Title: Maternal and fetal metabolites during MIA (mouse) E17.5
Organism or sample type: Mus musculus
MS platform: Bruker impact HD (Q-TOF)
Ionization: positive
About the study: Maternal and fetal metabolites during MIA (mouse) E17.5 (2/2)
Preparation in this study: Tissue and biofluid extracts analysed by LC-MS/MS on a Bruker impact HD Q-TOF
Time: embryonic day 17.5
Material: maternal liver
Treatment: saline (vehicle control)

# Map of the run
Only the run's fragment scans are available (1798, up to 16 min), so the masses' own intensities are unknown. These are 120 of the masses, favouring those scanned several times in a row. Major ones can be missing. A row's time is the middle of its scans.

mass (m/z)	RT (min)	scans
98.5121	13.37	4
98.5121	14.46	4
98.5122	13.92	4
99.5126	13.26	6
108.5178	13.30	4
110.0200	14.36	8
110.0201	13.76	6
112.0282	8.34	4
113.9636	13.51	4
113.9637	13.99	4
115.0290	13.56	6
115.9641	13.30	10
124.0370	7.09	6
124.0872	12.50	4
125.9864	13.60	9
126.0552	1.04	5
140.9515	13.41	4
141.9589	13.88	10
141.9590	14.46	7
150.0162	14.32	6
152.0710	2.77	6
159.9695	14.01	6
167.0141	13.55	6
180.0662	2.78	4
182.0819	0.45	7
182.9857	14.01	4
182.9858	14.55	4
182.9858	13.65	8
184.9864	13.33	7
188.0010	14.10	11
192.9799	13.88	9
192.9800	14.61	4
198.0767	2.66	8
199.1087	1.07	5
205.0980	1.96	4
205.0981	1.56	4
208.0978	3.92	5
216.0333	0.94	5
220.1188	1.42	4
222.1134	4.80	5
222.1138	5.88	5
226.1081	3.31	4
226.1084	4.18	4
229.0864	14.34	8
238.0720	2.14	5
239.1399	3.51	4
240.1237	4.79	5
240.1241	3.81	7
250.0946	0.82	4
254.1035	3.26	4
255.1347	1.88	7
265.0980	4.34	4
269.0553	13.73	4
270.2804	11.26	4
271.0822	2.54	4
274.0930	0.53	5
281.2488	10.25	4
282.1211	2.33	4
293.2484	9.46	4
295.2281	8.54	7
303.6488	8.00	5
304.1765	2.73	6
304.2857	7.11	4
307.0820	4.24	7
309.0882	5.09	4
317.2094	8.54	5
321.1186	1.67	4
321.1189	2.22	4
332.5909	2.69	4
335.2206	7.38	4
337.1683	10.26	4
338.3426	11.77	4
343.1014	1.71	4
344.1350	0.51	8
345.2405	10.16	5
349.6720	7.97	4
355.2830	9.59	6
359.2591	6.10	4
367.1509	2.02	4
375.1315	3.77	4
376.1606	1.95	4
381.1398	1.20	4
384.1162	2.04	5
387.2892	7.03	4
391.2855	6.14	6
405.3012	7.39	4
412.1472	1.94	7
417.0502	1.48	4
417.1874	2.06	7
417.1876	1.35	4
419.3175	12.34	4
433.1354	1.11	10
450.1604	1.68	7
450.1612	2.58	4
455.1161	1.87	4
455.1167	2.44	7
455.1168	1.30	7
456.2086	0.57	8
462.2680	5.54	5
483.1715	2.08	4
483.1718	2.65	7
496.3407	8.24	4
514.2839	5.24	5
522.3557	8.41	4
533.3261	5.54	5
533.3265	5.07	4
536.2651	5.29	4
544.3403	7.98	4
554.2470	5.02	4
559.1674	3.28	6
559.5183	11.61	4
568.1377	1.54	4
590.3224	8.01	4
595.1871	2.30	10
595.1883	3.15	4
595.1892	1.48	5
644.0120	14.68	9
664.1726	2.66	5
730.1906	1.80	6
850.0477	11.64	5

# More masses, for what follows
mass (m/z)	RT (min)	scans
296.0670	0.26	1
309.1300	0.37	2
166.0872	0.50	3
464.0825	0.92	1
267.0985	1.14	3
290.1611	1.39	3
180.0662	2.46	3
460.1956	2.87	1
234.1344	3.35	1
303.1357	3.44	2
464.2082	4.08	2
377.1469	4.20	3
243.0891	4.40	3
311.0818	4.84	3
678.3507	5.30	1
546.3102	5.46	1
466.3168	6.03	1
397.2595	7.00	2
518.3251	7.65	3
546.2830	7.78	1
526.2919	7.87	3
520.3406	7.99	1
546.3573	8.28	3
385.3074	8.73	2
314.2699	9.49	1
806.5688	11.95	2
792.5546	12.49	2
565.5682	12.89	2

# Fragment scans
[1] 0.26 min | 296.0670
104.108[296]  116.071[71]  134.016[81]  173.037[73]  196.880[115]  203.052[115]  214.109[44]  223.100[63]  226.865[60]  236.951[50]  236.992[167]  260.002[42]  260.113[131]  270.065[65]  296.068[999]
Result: [M+K]+ of C8H20NO6P, probably Glycero-3-phosphocholine, C[N+](C)(C)CCOP(=O)([O-])OCC(O)CO. Likely class: Glycerophospholipids. This scan alone may not settle the call.
Peak formulas, by exact mass:
  104.108 C5H14NO+ choline
  116.071 C5H10NO2+
  173.037 C7H10O3P+
  236.992 C5H11KO6P+ (*CCOP(=O)([O-])OCC(O)CO)
  296.068 C8H20KNO6P+ precursor
Structure candidates for C8H20NO6P [M+K]+, most likely first:
  Glycero-3-phosphocholine, C[N+](C)(C)CCOP(=O)([O-])OCC(O)CO, p=81%
  none of these, p=19%

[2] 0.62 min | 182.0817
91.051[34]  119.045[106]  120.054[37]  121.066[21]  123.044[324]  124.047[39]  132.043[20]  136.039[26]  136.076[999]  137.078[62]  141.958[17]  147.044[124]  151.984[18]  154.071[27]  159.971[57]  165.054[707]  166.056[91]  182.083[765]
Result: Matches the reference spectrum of Tyrosine. Formula C9H11NO3, ion [M+H]+, structure NC(Cc1ccc(O)cc1)C(=O)O. Compound class: Organic acids and derivatives / Carboxylic acids and derivatives.
Peak formulas, by exact mass:
  121.066 C8H9O+ loss of CH3NO2
  123.044 C7H7O2+ loss of C2H5NO
  136.076 C8H10NO+ loss of CH2O2
  147.044 C9H7O2+ loss of H2O + NH3
  165.054 C9H9O3+ loss of NH3
  182.083 C9H12NO3+ precursor

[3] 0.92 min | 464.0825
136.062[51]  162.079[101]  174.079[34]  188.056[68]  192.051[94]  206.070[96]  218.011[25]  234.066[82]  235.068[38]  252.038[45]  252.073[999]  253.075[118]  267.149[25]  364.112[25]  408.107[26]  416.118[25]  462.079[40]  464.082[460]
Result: [M+H]+ of C14H18N5O11P. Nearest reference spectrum 2-[[9-[(2S,3S,4R,5R)-3,4-dihydroxy-5-(phosphonooxymethyl)oxolan-2-yl]purin-6-yl]amino]butanedioic acid, O=C(O)CC(Nc1ncnc2c1ncn2C1OC(COP(=O)(O)O)C(O)C1O)C(=O)O; the fit is partial, so an isomer is as likely. Class: Nucleosides, nucleotides, and analogues > Purine nucleotides.
Peak formulas, by exact mass:
  188.056 C7H10NO5+
  234.066 C14H8N3O+

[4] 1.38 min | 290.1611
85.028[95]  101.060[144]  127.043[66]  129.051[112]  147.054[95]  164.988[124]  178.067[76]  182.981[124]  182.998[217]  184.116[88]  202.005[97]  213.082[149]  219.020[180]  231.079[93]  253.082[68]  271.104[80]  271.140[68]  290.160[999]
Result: [M+H]+ of CAR 6:1;O2, C13H23NO6 (rule-based lipid annotation). Only the carbons, unsaturation and extra oxygens of the chain are known.
Peak formulas, by exact mass:
  85.028 C4H5O2+
  101.060 C5H9O2+ loss of C8H15NO4
  290.160 C13H24NO6+ precursor

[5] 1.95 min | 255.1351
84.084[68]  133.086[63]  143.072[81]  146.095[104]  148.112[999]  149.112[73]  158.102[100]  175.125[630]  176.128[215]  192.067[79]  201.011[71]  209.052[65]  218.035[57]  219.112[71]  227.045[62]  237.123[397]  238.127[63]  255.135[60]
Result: [M+H]+ of C12H18N2O4, probably pyrraline, NC(CCCCn1c(C=O)ccc1CO)C(=O)O. Likely class: Carboxylic acids and derivatives.
Peak formulas, by exact mass:
  133.086 C6H13O3+ loss of C6H6N2O
  148.112 C10H14N+ loss of C2H5NO4
  219.112 C12H15N2O2+ loss of 2 H2O
  237.123 C12H17N2O3+ loss of H2O
  255.135 C12H19N2O4+ precursor
Structure candidates for C12H18N2O4 [M+H]+, most likely first:
  pyrraline, NC(CCCCn1c(C=O)ccc1CO)C(=O)O, p=82%
  none of these, p=18%

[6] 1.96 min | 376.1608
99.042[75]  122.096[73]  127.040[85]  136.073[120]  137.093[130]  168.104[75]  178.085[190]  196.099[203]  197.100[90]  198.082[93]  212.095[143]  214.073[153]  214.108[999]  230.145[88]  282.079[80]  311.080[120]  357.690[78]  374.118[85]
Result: Tentatively Simmondsin, COC1CC(OC2OC(CO)C(O)C(O)C2O)C(=CC#N)C(O)C1OC or a related isomer (C16H25NO9, [M+H]+).
Peak formulas, by exact mass:
  122.096 C8H12N+
  214.108 C10H16NO4+ loss of C6H10O5

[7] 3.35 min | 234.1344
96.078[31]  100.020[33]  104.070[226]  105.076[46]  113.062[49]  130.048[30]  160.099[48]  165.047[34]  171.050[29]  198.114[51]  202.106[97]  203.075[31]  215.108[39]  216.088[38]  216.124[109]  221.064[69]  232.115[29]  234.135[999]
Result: Tentatively Hopantenic acid, CC(C)(CO)C(O)C(=O)NCCCC(=O)O (C10H19NO5, [M+H]+).

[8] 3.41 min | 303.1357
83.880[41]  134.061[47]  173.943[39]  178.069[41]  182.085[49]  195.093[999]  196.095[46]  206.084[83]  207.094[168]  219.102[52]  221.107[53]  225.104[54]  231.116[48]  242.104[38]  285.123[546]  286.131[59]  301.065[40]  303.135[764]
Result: Tentatively Aspergillspin B, OCC(O)C(O)CC(O)c1nccc2c1[nH]c1ccccc12 (C16H18N2O4, [M+H]+). Likely class: Harmala alkaloids.
Peak formulas, by exact mass:
  134.061 C8H8NO+ loss of C8H11NO3
  195.093 C13H11N2+ loss of C3H8O4
  219.102 C13H15O3+ loss of C3H4N2O
  221.107 C15H13N2+
  225.104 C14H13N2O+ loss of C2H6O3
  285.123 C16H17N2O3+ loss of H2O
  303.135 C16H19N2O4+ precursor
Structure candidates for C16H18N2O4 [M+H]+, most likely first:
  Aspergillspin B, OCC(O)C(O)CC(O)c1nccc2c1[nH]c1ccccc12, p=59%
  none of these, p=41%

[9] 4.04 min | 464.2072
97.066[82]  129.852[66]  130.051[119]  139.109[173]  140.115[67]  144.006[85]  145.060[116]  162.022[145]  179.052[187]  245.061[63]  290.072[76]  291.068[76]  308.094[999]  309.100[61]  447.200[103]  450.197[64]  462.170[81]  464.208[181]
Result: Tentatively 4-hydroxynonenal glutathione, CCCCCC(O)C(CC=O)SCC(NC(=O)CCC(N)C(=O)O)C(=O)NCC(=O)O or a related isomer (C19H33N3O8S, [M+H]+). This scan alone may not settle the call.
Peak formulas, by exact mass:
  130.051 C5H8NO3+
  162.022 C5H8NO3S+
  179.052 C10H11OS+
  245.061 C17H9O2+
  464.208 C19H34N3O8S+ precursor
Structure candidates for C19H33N3O8S [M+H]+, most likely first:
  4-hydroxynonenal glutathione, CCCCCC(O)C(CC=O)SCC(NC(=O)CCC(N)C(=O)O)C(=O)NCC(=O)O, p=32%
  GSHNA, CCCCCC1OC(O)CC1SCC(NC(=O)CCC(N)C(=O)O)C(=O)NCC(=O)O, p=13%
  none of these, p=55%

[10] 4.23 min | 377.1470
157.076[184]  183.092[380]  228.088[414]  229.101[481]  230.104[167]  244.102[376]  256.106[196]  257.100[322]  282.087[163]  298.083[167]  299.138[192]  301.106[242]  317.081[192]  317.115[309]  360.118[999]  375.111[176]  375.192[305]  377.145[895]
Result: [M+H]+ of C17H20N4O6, probably Riboflavin, Cc1cc2nc3c(=O)[nH]c(=O)nc-3n(CC(O)C(O)C(O)CO)c2cc1C. Likely class: Pteridines and derivatives. This scan alone may not settle the call.
Peak formulas, by exact mass:
  157.076 C10H9N2+
  183.092 C12H11N2+ loss of C5H10N2O6
  228.088 C10H14NO5+ loss of C7H7N3O
  256.106 C11H16N2O5+•
  257.100 C10H15N3O5+•
  282.087 C15H12N3O3+
  298.083 C15H12N3O4+
  317.115 C16H17N2O5+ loss of CH4N2O
  360.118 C17H18N3O6+ loss of NH3
  377.145 C17H21N4O6+ precursor
Structure candidates for C17H20N4O6 [M+H]+, most likely first:
  Riboflavin, Cc1cc2nc3c(=O)[nH]c(=O)nc-3n(CC(O)C(O)C(O)CO)c2cc1C, p=75%
  none of these, p=25%

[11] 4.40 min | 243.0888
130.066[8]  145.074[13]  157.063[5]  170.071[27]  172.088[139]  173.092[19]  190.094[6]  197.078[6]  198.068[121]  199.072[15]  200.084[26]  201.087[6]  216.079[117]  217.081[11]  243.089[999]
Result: C12H10N4O2, seen as [M+H]+. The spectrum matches lumichrome, Cc1cc2nc3nc(O)nc(O)c3nc2cc1C (MSI level 2). Belongs to Pteridines and derivatives.
Peak formulas, by exact mass:
  130.066 C9H8N+ loss of C3H3N3O2
  170.071 C10H8N3+ loss of C2H3NO2
  172.088 C10H10N3+ loss of C2HNO2
  243.089 C12H11N4O2+ precursor

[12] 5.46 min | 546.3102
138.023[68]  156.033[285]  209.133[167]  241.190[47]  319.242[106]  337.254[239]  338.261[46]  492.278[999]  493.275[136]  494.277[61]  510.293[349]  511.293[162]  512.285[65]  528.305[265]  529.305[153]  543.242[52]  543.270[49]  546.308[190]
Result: Tentatively CC(CCC(=O)NC(CO)CS(=O)(=O)O)C1CCC2C3C(O)CC4CC(O)CCC4(C)C3CC(O)C12C or a related isomer (C27H47NO8S, [M+H]+). Likely class: Steroids and steroid derivatives.
Peak formulas, by exact mass:
  156.033 C3H10NO4S+
  209.133 C16H17+
  319.242 C24H31+
  337.254 C24H33O+
  492.278 C27H42NO5S+ loss of 3 H2O
  529.305 C27H47NO7S+•
  546.308 C27H48NO8S+ precursor
Structure candidates for C27H47NO8S [M+H]+, most likely first:
  CC(CCC(=O)NC(CO)CS(=O)(=O)O)C1CCC2C3C(O)CC4CC(O)CCC4(C)C3CC(O)C12C, p=29%
  CC(CCC(=O)NCC(O)CS(=O)(=O)O)C1CCC2C3C(O)CC4CC(O)CCC4(C)C3CC(O)C12C (in silico), p=6%
  none of these, p=65%

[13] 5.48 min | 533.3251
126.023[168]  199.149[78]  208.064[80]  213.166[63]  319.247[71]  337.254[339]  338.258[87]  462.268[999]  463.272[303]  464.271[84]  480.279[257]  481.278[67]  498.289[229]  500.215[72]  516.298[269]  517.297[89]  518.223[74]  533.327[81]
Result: Level 3: C26H45NO7S | [M+NH4]+ | Taurocholic acid or isomer | OC1CCC2(C)C(C1)CC(O)C1C2CC(O)C2(C)C(C(C)CCC(O)=NCCS(=O)(=O)O)CCC12. (Lipids and lipid-like molecules / Steroids and steroid derivatives).
Peak formulas, by exact mass:
  126.023 C2H8NO3S+
  199.149 C15H19+
  208.064 C7H14NO4S+
  213.166 C13H25S+
  462.268 C26H40NO4S+
  480.279 C26H42NO5S+ loss of 2 H2O + NH3
  498.289 C26H44NO6S+ loss of H2O + NH3
  516.298 C26H46NO7S+ loss of NH3
  533.327 C26H49N2O7S+ precursor

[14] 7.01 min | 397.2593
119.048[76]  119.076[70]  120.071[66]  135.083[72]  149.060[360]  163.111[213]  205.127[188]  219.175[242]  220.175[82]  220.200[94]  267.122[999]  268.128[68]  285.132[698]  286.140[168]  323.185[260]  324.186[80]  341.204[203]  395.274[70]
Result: Tentatively CC(C)(C)c1cc(CCC(=O)OCC(CO)(CO)CO)cc(C(C)(C)C)c1O (C22H36O6, [M+H]+).
Peak formulas, by exact mass:
  149.060 C9H9O2+
  163.111 C11H15O+
  219.175 C15H23O+ loss of C7H14O5
  267.122 C14H19O5+ loss of C8H18O
  323.185 C18H27O5+ loss of C4H10O
Structure candidates for C22H36O6 [M+H]+, most likely first:
  CC(C)(C)c1cc(CCC(=O)OCC(CO)(CO)CO)cc(C(C)(C)C)c1O, p=60%
  3,4-dibutoxy-2-heptyl-5,6-dihydroxybenzoic acid, CCCCCCCc1c(OCCCC)c(OCCCC)c(O)c(O)c1C(=O)O, p=11%
  none of these, p=29%

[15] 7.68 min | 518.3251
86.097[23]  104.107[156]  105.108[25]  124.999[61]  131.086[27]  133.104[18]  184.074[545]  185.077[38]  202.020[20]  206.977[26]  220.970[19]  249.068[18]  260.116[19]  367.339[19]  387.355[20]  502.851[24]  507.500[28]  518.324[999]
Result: Level 3: LPC 18:3 | C26H48NO7P | [M+H]+. The chain is known only by its carbons and double bonds.
Peak formulas, by exact mass:
  86.097 C5H12N+
  104.107 C5H14NO+
  124.999 C2H6O4P+
  131.086 C10H11+
  184.074 C5H15NO4P+
  518.324 C26H49NO7P+ precursor

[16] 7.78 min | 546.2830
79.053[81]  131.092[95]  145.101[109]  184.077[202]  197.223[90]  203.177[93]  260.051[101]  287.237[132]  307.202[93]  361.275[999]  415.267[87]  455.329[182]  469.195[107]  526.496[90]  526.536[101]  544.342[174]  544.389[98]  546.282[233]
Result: Tentatively the lipid LPS 20:4 (C26H44NO9P, [M+H]+).
Peak formulas, by exact mass:
  145.101 C11H13+
  184.077 C12H10NO+
  287.237 C20H31O+
  361.275 C23H37O3+ loss of C3H8NO6P
  546.282 C26H45NO9P+ precursor

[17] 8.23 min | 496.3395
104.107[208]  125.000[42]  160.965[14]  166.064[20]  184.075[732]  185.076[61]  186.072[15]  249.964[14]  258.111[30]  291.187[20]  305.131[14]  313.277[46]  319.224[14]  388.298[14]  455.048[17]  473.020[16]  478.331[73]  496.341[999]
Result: Lipid: LPC 16:0 (C24H50NO7P, [M+H]+). The spectrum gives chain length, not branching or attachment site.
Peak formulas, by exact mass:
  104.107 C5H14NO+
  125.000 C2H6O4P+
  258.111 C8H21NO6P+
  478.331 C24H49NO6P+ loss of H2O
  496.341 C24H51NO7P+ precursor

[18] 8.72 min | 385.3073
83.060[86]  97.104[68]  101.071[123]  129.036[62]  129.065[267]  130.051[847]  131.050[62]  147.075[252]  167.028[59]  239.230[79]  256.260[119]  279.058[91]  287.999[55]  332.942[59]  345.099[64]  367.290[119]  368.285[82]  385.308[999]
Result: Likely Gln-C16:0, CCCCCCCCCCCCCCCC(=O)NC(CCC(N)=O)C(=O)O or a close isomer (C21H40N2O4, [M+H]+). Likely class: Carboxylic acids and derivatives.
Peak formulas, by exact mass:
  83.060 C4H7N2+
  101.071 C4H9N2O+
  129.065 C5H9N2O2+
  130.051 C5H8NO3+
  131.050 C9H7O+
  385.308 C21H41N2O4+ precursor
Structure candidates for C21H40N2O4 [M+H]+, most likely first:
  Gln-C16:0, CCCCCCCCCCCCCCCC(=O)NC(CCC(N)=O)C(=O)O, p=43%
  CCCCC(C(=O)NC(CCC(N)=O)C(=O)O)C(C)(CCCC)CCCC, p=5%
  none of these, p=52%

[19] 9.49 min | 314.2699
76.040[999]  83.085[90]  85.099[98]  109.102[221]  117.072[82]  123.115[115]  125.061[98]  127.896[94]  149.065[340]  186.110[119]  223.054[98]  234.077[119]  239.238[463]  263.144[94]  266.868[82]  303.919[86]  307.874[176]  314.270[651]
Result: Tentatively N-palmitoylglycine, CCCCCCCCCCCCCCCC(=O)NCC(=O)O or a related isomer (C18H35NO3, [M+H]+). Likely class: Carboxylic acids and derivatives.
Peak formulas, by exact mass:
  76.040 C2H6NO2+
  83.085 C6H11+
  109.102 C8H13+
  239.238 C16H31O+ loss of C2H5NO2
  314.270 C18H36NO3+ precursor

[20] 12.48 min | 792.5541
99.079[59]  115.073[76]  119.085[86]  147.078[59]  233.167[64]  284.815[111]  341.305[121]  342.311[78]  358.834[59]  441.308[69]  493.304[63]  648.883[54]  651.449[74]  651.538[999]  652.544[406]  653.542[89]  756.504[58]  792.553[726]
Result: PE 40:6, C45H78NO8P, [M+H]+; phosphatidylethanolamine by its class-specific fragments. Only the total of carbons and double bonds is known.
Peak formulas, by exact mass:
  119.085 C9H11+
  341.305 C21H41O3+
  651.538 C43H71O4+ loss of C2H8NO4P
  792.553 C45H79NO8P+ precursor

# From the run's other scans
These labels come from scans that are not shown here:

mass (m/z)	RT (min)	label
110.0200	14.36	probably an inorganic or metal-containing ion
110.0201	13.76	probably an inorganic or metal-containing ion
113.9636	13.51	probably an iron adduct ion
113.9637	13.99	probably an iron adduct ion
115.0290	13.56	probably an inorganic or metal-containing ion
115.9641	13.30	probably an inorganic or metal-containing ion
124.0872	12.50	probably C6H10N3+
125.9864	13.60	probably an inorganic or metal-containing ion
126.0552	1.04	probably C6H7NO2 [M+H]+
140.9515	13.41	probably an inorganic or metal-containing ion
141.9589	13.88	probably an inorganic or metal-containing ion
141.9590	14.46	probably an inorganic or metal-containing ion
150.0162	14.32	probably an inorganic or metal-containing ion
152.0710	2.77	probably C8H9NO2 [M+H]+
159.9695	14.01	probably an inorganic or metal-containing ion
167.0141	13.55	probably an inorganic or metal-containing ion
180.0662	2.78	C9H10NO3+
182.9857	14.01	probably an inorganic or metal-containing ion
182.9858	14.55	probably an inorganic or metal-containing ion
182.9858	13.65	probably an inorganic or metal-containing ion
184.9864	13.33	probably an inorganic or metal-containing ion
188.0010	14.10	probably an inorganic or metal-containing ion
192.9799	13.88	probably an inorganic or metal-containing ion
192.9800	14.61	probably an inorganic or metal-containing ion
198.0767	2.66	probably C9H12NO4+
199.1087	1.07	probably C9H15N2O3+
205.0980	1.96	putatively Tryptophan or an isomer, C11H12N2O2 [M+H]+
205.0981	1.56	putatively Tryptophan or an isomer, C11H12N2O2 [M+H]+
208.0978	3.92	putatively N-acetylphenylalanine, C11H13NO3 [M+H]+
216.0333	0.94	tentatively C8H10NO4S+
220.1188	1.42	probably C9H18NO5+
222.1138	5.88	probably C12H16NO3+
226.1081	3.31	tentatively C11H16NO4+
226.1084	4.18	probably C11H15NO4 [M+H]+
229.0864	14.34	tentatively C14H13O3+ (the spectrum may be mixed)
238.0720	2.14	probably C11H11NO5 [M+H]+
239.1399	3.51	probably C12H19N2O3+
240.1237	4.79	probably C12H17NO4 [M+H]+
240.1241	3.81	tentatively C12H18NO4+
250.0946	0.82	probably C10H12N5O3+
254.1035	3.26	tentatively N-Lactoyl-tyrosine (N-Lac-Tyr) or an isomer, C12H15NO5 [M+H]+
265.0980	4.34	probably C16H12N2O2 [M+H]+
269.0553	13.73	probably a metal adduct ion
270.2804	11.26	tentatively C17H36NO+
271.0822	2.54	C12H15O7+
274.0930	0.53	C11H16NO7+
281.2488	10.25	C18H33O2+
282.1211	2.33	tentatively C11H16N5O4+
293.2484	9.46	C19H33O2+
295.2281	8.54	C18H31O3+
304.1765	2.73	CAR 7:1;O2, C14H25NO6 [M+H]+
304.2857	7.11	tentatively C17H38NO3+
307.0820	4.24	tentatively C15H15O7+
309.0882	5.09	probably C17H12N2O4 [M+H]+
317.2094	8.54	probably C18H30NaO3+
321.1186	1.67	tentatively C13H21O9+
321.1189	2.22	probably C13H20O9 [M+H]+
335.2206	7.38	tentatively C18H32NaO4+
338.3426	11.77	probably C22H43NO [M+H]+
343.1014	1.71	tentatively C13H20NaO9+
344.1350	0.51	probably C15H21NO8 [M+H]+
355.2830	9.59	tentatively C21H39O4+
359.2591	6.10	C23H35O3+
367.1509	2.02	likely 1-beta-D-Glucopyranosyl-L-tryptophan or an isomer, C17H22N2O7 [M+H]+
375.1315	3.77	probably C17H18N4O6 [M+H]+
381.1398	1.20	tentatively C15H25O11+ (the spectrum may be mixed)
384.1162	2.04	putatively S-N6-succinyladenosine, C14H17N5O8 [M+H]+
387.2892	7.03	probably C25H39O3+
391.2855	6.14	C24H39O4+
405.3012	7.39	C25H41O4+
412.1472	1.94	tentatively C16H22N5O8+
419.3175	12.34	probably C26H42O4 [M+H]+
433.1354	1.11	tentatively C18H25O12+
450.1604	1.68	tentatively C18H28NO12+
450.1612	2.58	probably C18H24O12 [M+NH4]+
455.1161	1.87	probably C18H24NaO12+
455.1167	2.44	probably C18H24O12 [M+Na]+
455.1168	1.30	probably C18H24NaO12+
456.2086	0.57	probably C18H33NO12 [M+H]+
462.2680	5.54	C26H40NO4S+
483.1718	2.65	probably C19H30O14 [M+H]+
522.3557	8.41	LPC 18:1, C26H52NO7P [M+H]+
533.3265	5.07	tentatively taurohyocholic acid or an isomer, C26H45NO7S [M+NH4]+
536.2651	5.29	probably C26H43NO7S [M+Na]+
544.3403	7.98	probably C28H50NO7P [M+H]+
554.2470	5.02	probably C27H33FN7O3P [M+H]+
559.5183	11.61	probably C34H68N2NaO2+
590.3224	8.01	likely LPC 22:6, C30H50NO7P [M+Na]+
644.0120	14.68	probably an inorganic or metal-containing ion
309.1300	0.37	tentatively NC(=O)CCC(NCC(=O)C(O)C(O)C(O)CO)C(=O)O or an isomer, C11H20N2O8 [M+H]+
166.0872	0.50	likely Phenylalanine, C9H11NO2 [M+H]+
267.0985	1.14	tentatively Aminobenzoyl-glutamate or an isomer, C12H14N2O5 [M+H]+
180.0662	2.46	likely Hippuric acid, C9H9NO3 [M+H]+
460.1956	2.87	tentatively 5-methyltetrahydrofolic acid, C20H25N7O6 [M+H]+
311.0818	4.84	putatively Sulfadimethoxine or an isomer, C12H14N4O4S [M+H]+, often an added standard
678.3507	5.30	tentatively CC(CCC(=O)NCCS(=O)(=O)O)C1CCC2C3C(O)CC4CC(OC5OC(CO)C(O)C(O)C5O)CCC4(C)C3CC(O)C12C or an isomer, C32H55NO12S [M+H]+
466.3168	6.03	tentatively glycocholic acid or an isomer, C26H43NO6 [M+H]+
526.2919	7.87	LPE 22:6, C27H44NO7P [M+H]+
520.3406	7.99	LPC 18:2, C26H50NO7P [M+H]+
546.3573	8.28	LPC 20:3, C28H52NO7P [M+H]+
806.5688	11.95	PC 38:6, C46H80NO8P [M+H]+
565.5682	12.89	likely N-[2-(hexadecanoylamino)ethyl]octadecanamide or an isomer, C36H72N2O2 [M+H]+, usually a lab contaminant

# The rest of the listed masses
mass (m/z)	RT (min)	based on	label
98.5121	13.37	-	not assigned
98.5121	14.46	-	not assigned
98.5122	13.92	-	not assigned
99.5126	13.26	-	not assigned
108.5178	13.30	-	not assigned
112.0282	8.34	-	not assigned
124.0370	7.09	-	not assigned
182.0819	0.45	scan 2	putatively Tyrosine, C9H11NO3 [M+H]+
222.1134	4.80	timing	probably [M+H-H2O]+ of the molecule that gives 240.1237 (C12H17NO4)
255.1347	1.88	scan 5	likely pyrraline, C12H18N2O4 [M+H]+
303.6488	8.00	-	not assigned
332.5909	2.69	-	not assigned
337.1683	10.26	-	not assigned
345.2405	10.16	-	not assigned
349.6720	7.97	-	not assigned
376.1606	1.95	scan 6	tentatively Simmondsin or an isomer, C16H25NO9 [M+H]+
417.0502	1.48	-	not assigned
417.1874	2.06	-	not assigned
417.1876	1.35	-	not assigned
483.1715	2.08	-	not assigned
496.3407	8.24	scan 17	LPC 16:0, C24H50NO7P [M+H]+
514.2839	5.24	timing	probably [M+H]+ of the molecule that gives 536.2651 (C26H43NO7S)
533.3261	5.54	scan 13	tentatively Taurocholic acid or an isomer, C26H45NO7S [M+NH4]+
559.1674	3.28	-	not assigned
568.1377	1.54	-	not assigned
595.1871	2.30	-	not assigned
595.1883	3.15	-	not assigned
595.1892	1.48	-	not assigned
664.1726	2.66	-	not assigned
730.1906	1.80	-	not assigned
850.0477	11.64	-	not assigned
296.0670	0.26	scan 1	likely Glycero-3-phosphocholine, C8H20NO6P [M+K]+
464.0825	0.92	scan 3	tentatively 2-[[9-[(2S,3S,4R,5R)-3,4-dihydroxy-5-(phosphonooxymethyl)oxolan-2-yl]purin-6-yl]amino]butanedioic acid or an isomer, C14H18N5O11P [M+H]+
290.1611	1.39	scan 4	CAR 6:1;O2, C13H23NO6 [M+H]+
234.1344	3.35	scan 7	tentatively Hopantenic acid, C10H19NO5 [M+H]+
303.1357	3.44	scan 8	tentatively Aspergillspin B, C16H18N2O4 [M+H]+
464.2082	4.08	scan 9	tentatively 4-hydroxynonenal glutathione or an isomer, C19H33N3O8S [M+H]+
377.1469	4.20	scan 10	likely Riboflavin, C17H20N4O6 [M+H]+
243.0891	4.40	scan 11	putatively lumichrome, C12H10N4O2 [M+H]+
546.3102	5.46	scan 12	tentatively CC(CCC(=O)NC(CO)CS(=O)(=O)O)C1CCC2C3C(O)CC4CC(O)CCC4(C)C3CC(O)C12C or an isomer, C27H47NO8S [M+H]+
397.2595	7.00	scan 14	tentatively CC(C)(C)c1cc(CCC(=O)OCC(CO)(CO)CO)cc(C(C)(C)C)c1O, C22H36O6 [M+H]+, usually a lab contaminant
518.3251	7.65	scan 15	LPC 18:3, C26H48NO7P [M+H]+
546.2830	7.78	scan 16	tentatively LPS 20:4, C26H44NO9P [M+H]+
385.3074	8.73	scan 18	likely Gln-C16:0 or an isomer, C21H40N2O4 [M+H]+
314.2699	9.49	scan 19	tentatively N-palmitoylglycine or an isomer, C18H35NO3 [M+H]+
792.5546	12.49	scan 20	PE 40:6, C45H78NO8P [M+H]+

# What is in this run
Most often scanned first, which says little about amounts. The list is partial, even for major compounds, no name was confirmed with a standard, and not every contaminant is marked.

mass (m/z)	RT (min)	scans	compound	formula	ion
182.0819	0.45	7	putatively Tyrosine	C9H11NO3	[M+H]+
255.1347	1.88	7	likely pyrraline	C12H18N2O4	[M+H]+
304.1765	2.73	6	CAR 7:1;O2	C14H25NO6	[M+H]+
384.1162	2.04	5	putatively S-N6-succinyladenosine	C14H17N5O8	[M+H]+
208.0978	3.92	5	putatively N-acetylphenylalanine	C11H13NO3	[M+H]+
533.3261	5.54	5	tentatively Taurocholic acid or an isomer	C26H45NO7S	[M+NH4]+
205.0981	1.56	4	putatively Tryptophan or an isomer	C11H12N2O2	[M+H]+
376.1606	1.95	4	tentatively Simmondsin or an isomer	C16H25NO9	[M+H]+
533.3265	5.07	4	tentatively taurohyocholic acid or an isomer	C26H45NO7S	[M+NH4]+
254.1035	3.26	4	tentatively N-Lactoyl-tyrosine (N-Lac-Tyr) or an isomer	C12H15NO5	[M+H]+
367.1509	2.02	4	likely 1-beta-D-Glucopyranosyl-L-tryptophan or an isomer	C17H22N2O7	[M+H]+
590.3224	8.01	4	likely LPC 22:6	C30H50NO7P	[M+Na]+
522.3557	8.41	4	LPC 18:1	C26H52NO7P	[M+H]+
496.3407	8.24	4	LPC 16:0	C24H50NO7P	[M+H]+
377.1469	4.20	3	likely Riboflavin	C17H20N4O6	[M+H]+
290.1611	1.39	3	CAR 6:1;O2	C13H23NO6	[M+H]+
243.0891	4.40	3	putatively lumichrome	C12H10N4O2	[M+H]+
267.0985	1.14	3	tentatively Aminobenzoyl-glutamate or an isomer	C12H14N2O5	[M+H]+
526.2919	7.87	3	LPE 22:6	C27H44NO7P	[M+H]+
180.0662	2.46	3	likely Hippuric acid	C9H9NO3	[M+H]+
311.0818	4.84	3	putatively Sulfadimethoxine or an isomer, often an added standard	C12H14N4O4S	[M+H]+
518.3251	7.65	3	LPC 18:3	C26H48NO7P	[M+H]+
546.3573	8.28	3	LPC 20:3	C28H52NO7P	[M+H]+
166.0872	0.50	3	likely Phenylalanine	C9H11NO2	[M+H]+
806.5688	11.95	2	PC 38:6	C46H80NO8P	[M+H]+
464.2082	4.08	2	tentatively 4-hydroxynonenal glutathione or an isomer	C19H33N3O8S	[M+H]+
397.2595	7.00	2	tentatively CC(C)(C)c1cc(CCC(=O)OCC(CO)(CO)CO)cc(C(C)(C)C)c1O, usually a lab contaminant	C22H36O6	[M+H]+
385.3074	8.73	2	likely Gln-C16:0 or an isomer	C21H40N2O4	[M+H]+
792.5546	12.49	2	PE 40:6	C45H78NO8P	[M+H]+
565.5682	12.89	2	likely N-[2-(hexadecanoylamino)ethyl]octadecanamide or an isomer, usually a lab contaminant	C36H72N2O2	[M+H]+
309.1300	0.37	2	tentatively NC(=O)CCC(NCC(=O)C(O)C(O)C(O)CO)C(=O)O or an isomer	C11H20N2O8	[M+H]+
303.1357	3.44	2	tentatively Aspergillspin B	C16H18N2O4	[M+H]+
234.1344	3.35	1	tentatively Hopantenic acid	C10H19NO5	[M+H]+
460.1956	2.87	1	tentatively 5-methyltetrahydrofolic acid	C20H25N7O6	[M+H]+
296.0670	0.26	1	likely Glycero-3-phosphocholine	C8H20NO6P	[M+K]+
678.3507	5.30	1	tentatively CC(CCC(=O)NCCS(=O)(=O)O)C1CCC2C3C(O)CC4CC(OC5OC(CO)C(O)C(O)C5O)CCC4(C)C3CC(O)C12C or an isomer	C32H55NO12S	[M+H]+
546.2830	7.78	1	tentatively LPS 20:4	C26H44NO9P	[M+H]+
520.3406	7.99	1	LPC 18:2	C26H50NO7P	[M+H]+
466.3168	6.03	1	tentatively glycocholic acid or an isomer	C26H43NO6	[M+H]+
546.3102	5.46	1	tentatively CC(CCC(=O)NC(CO)CS(=O)(=O)O)C1CCC2C3C(O)CC4CC(O)CCC4(C)C3CC(O)C12C or an isomer	C27H47NO8S	[M+H]+
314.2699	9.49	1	tentatively N-palmitoylglycine or an isomer	C18H35NO3	[M+H]+
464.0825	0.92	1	tentatively 2-[[9-[(2S,3S,4R,5R)-3,4-dihydroxy-5-(phosphonooxymethyl)oxolan-2-yl]purin-6-yl]amino]butanedioic acid or an isomer	C14H18N5O11P	[M+H]+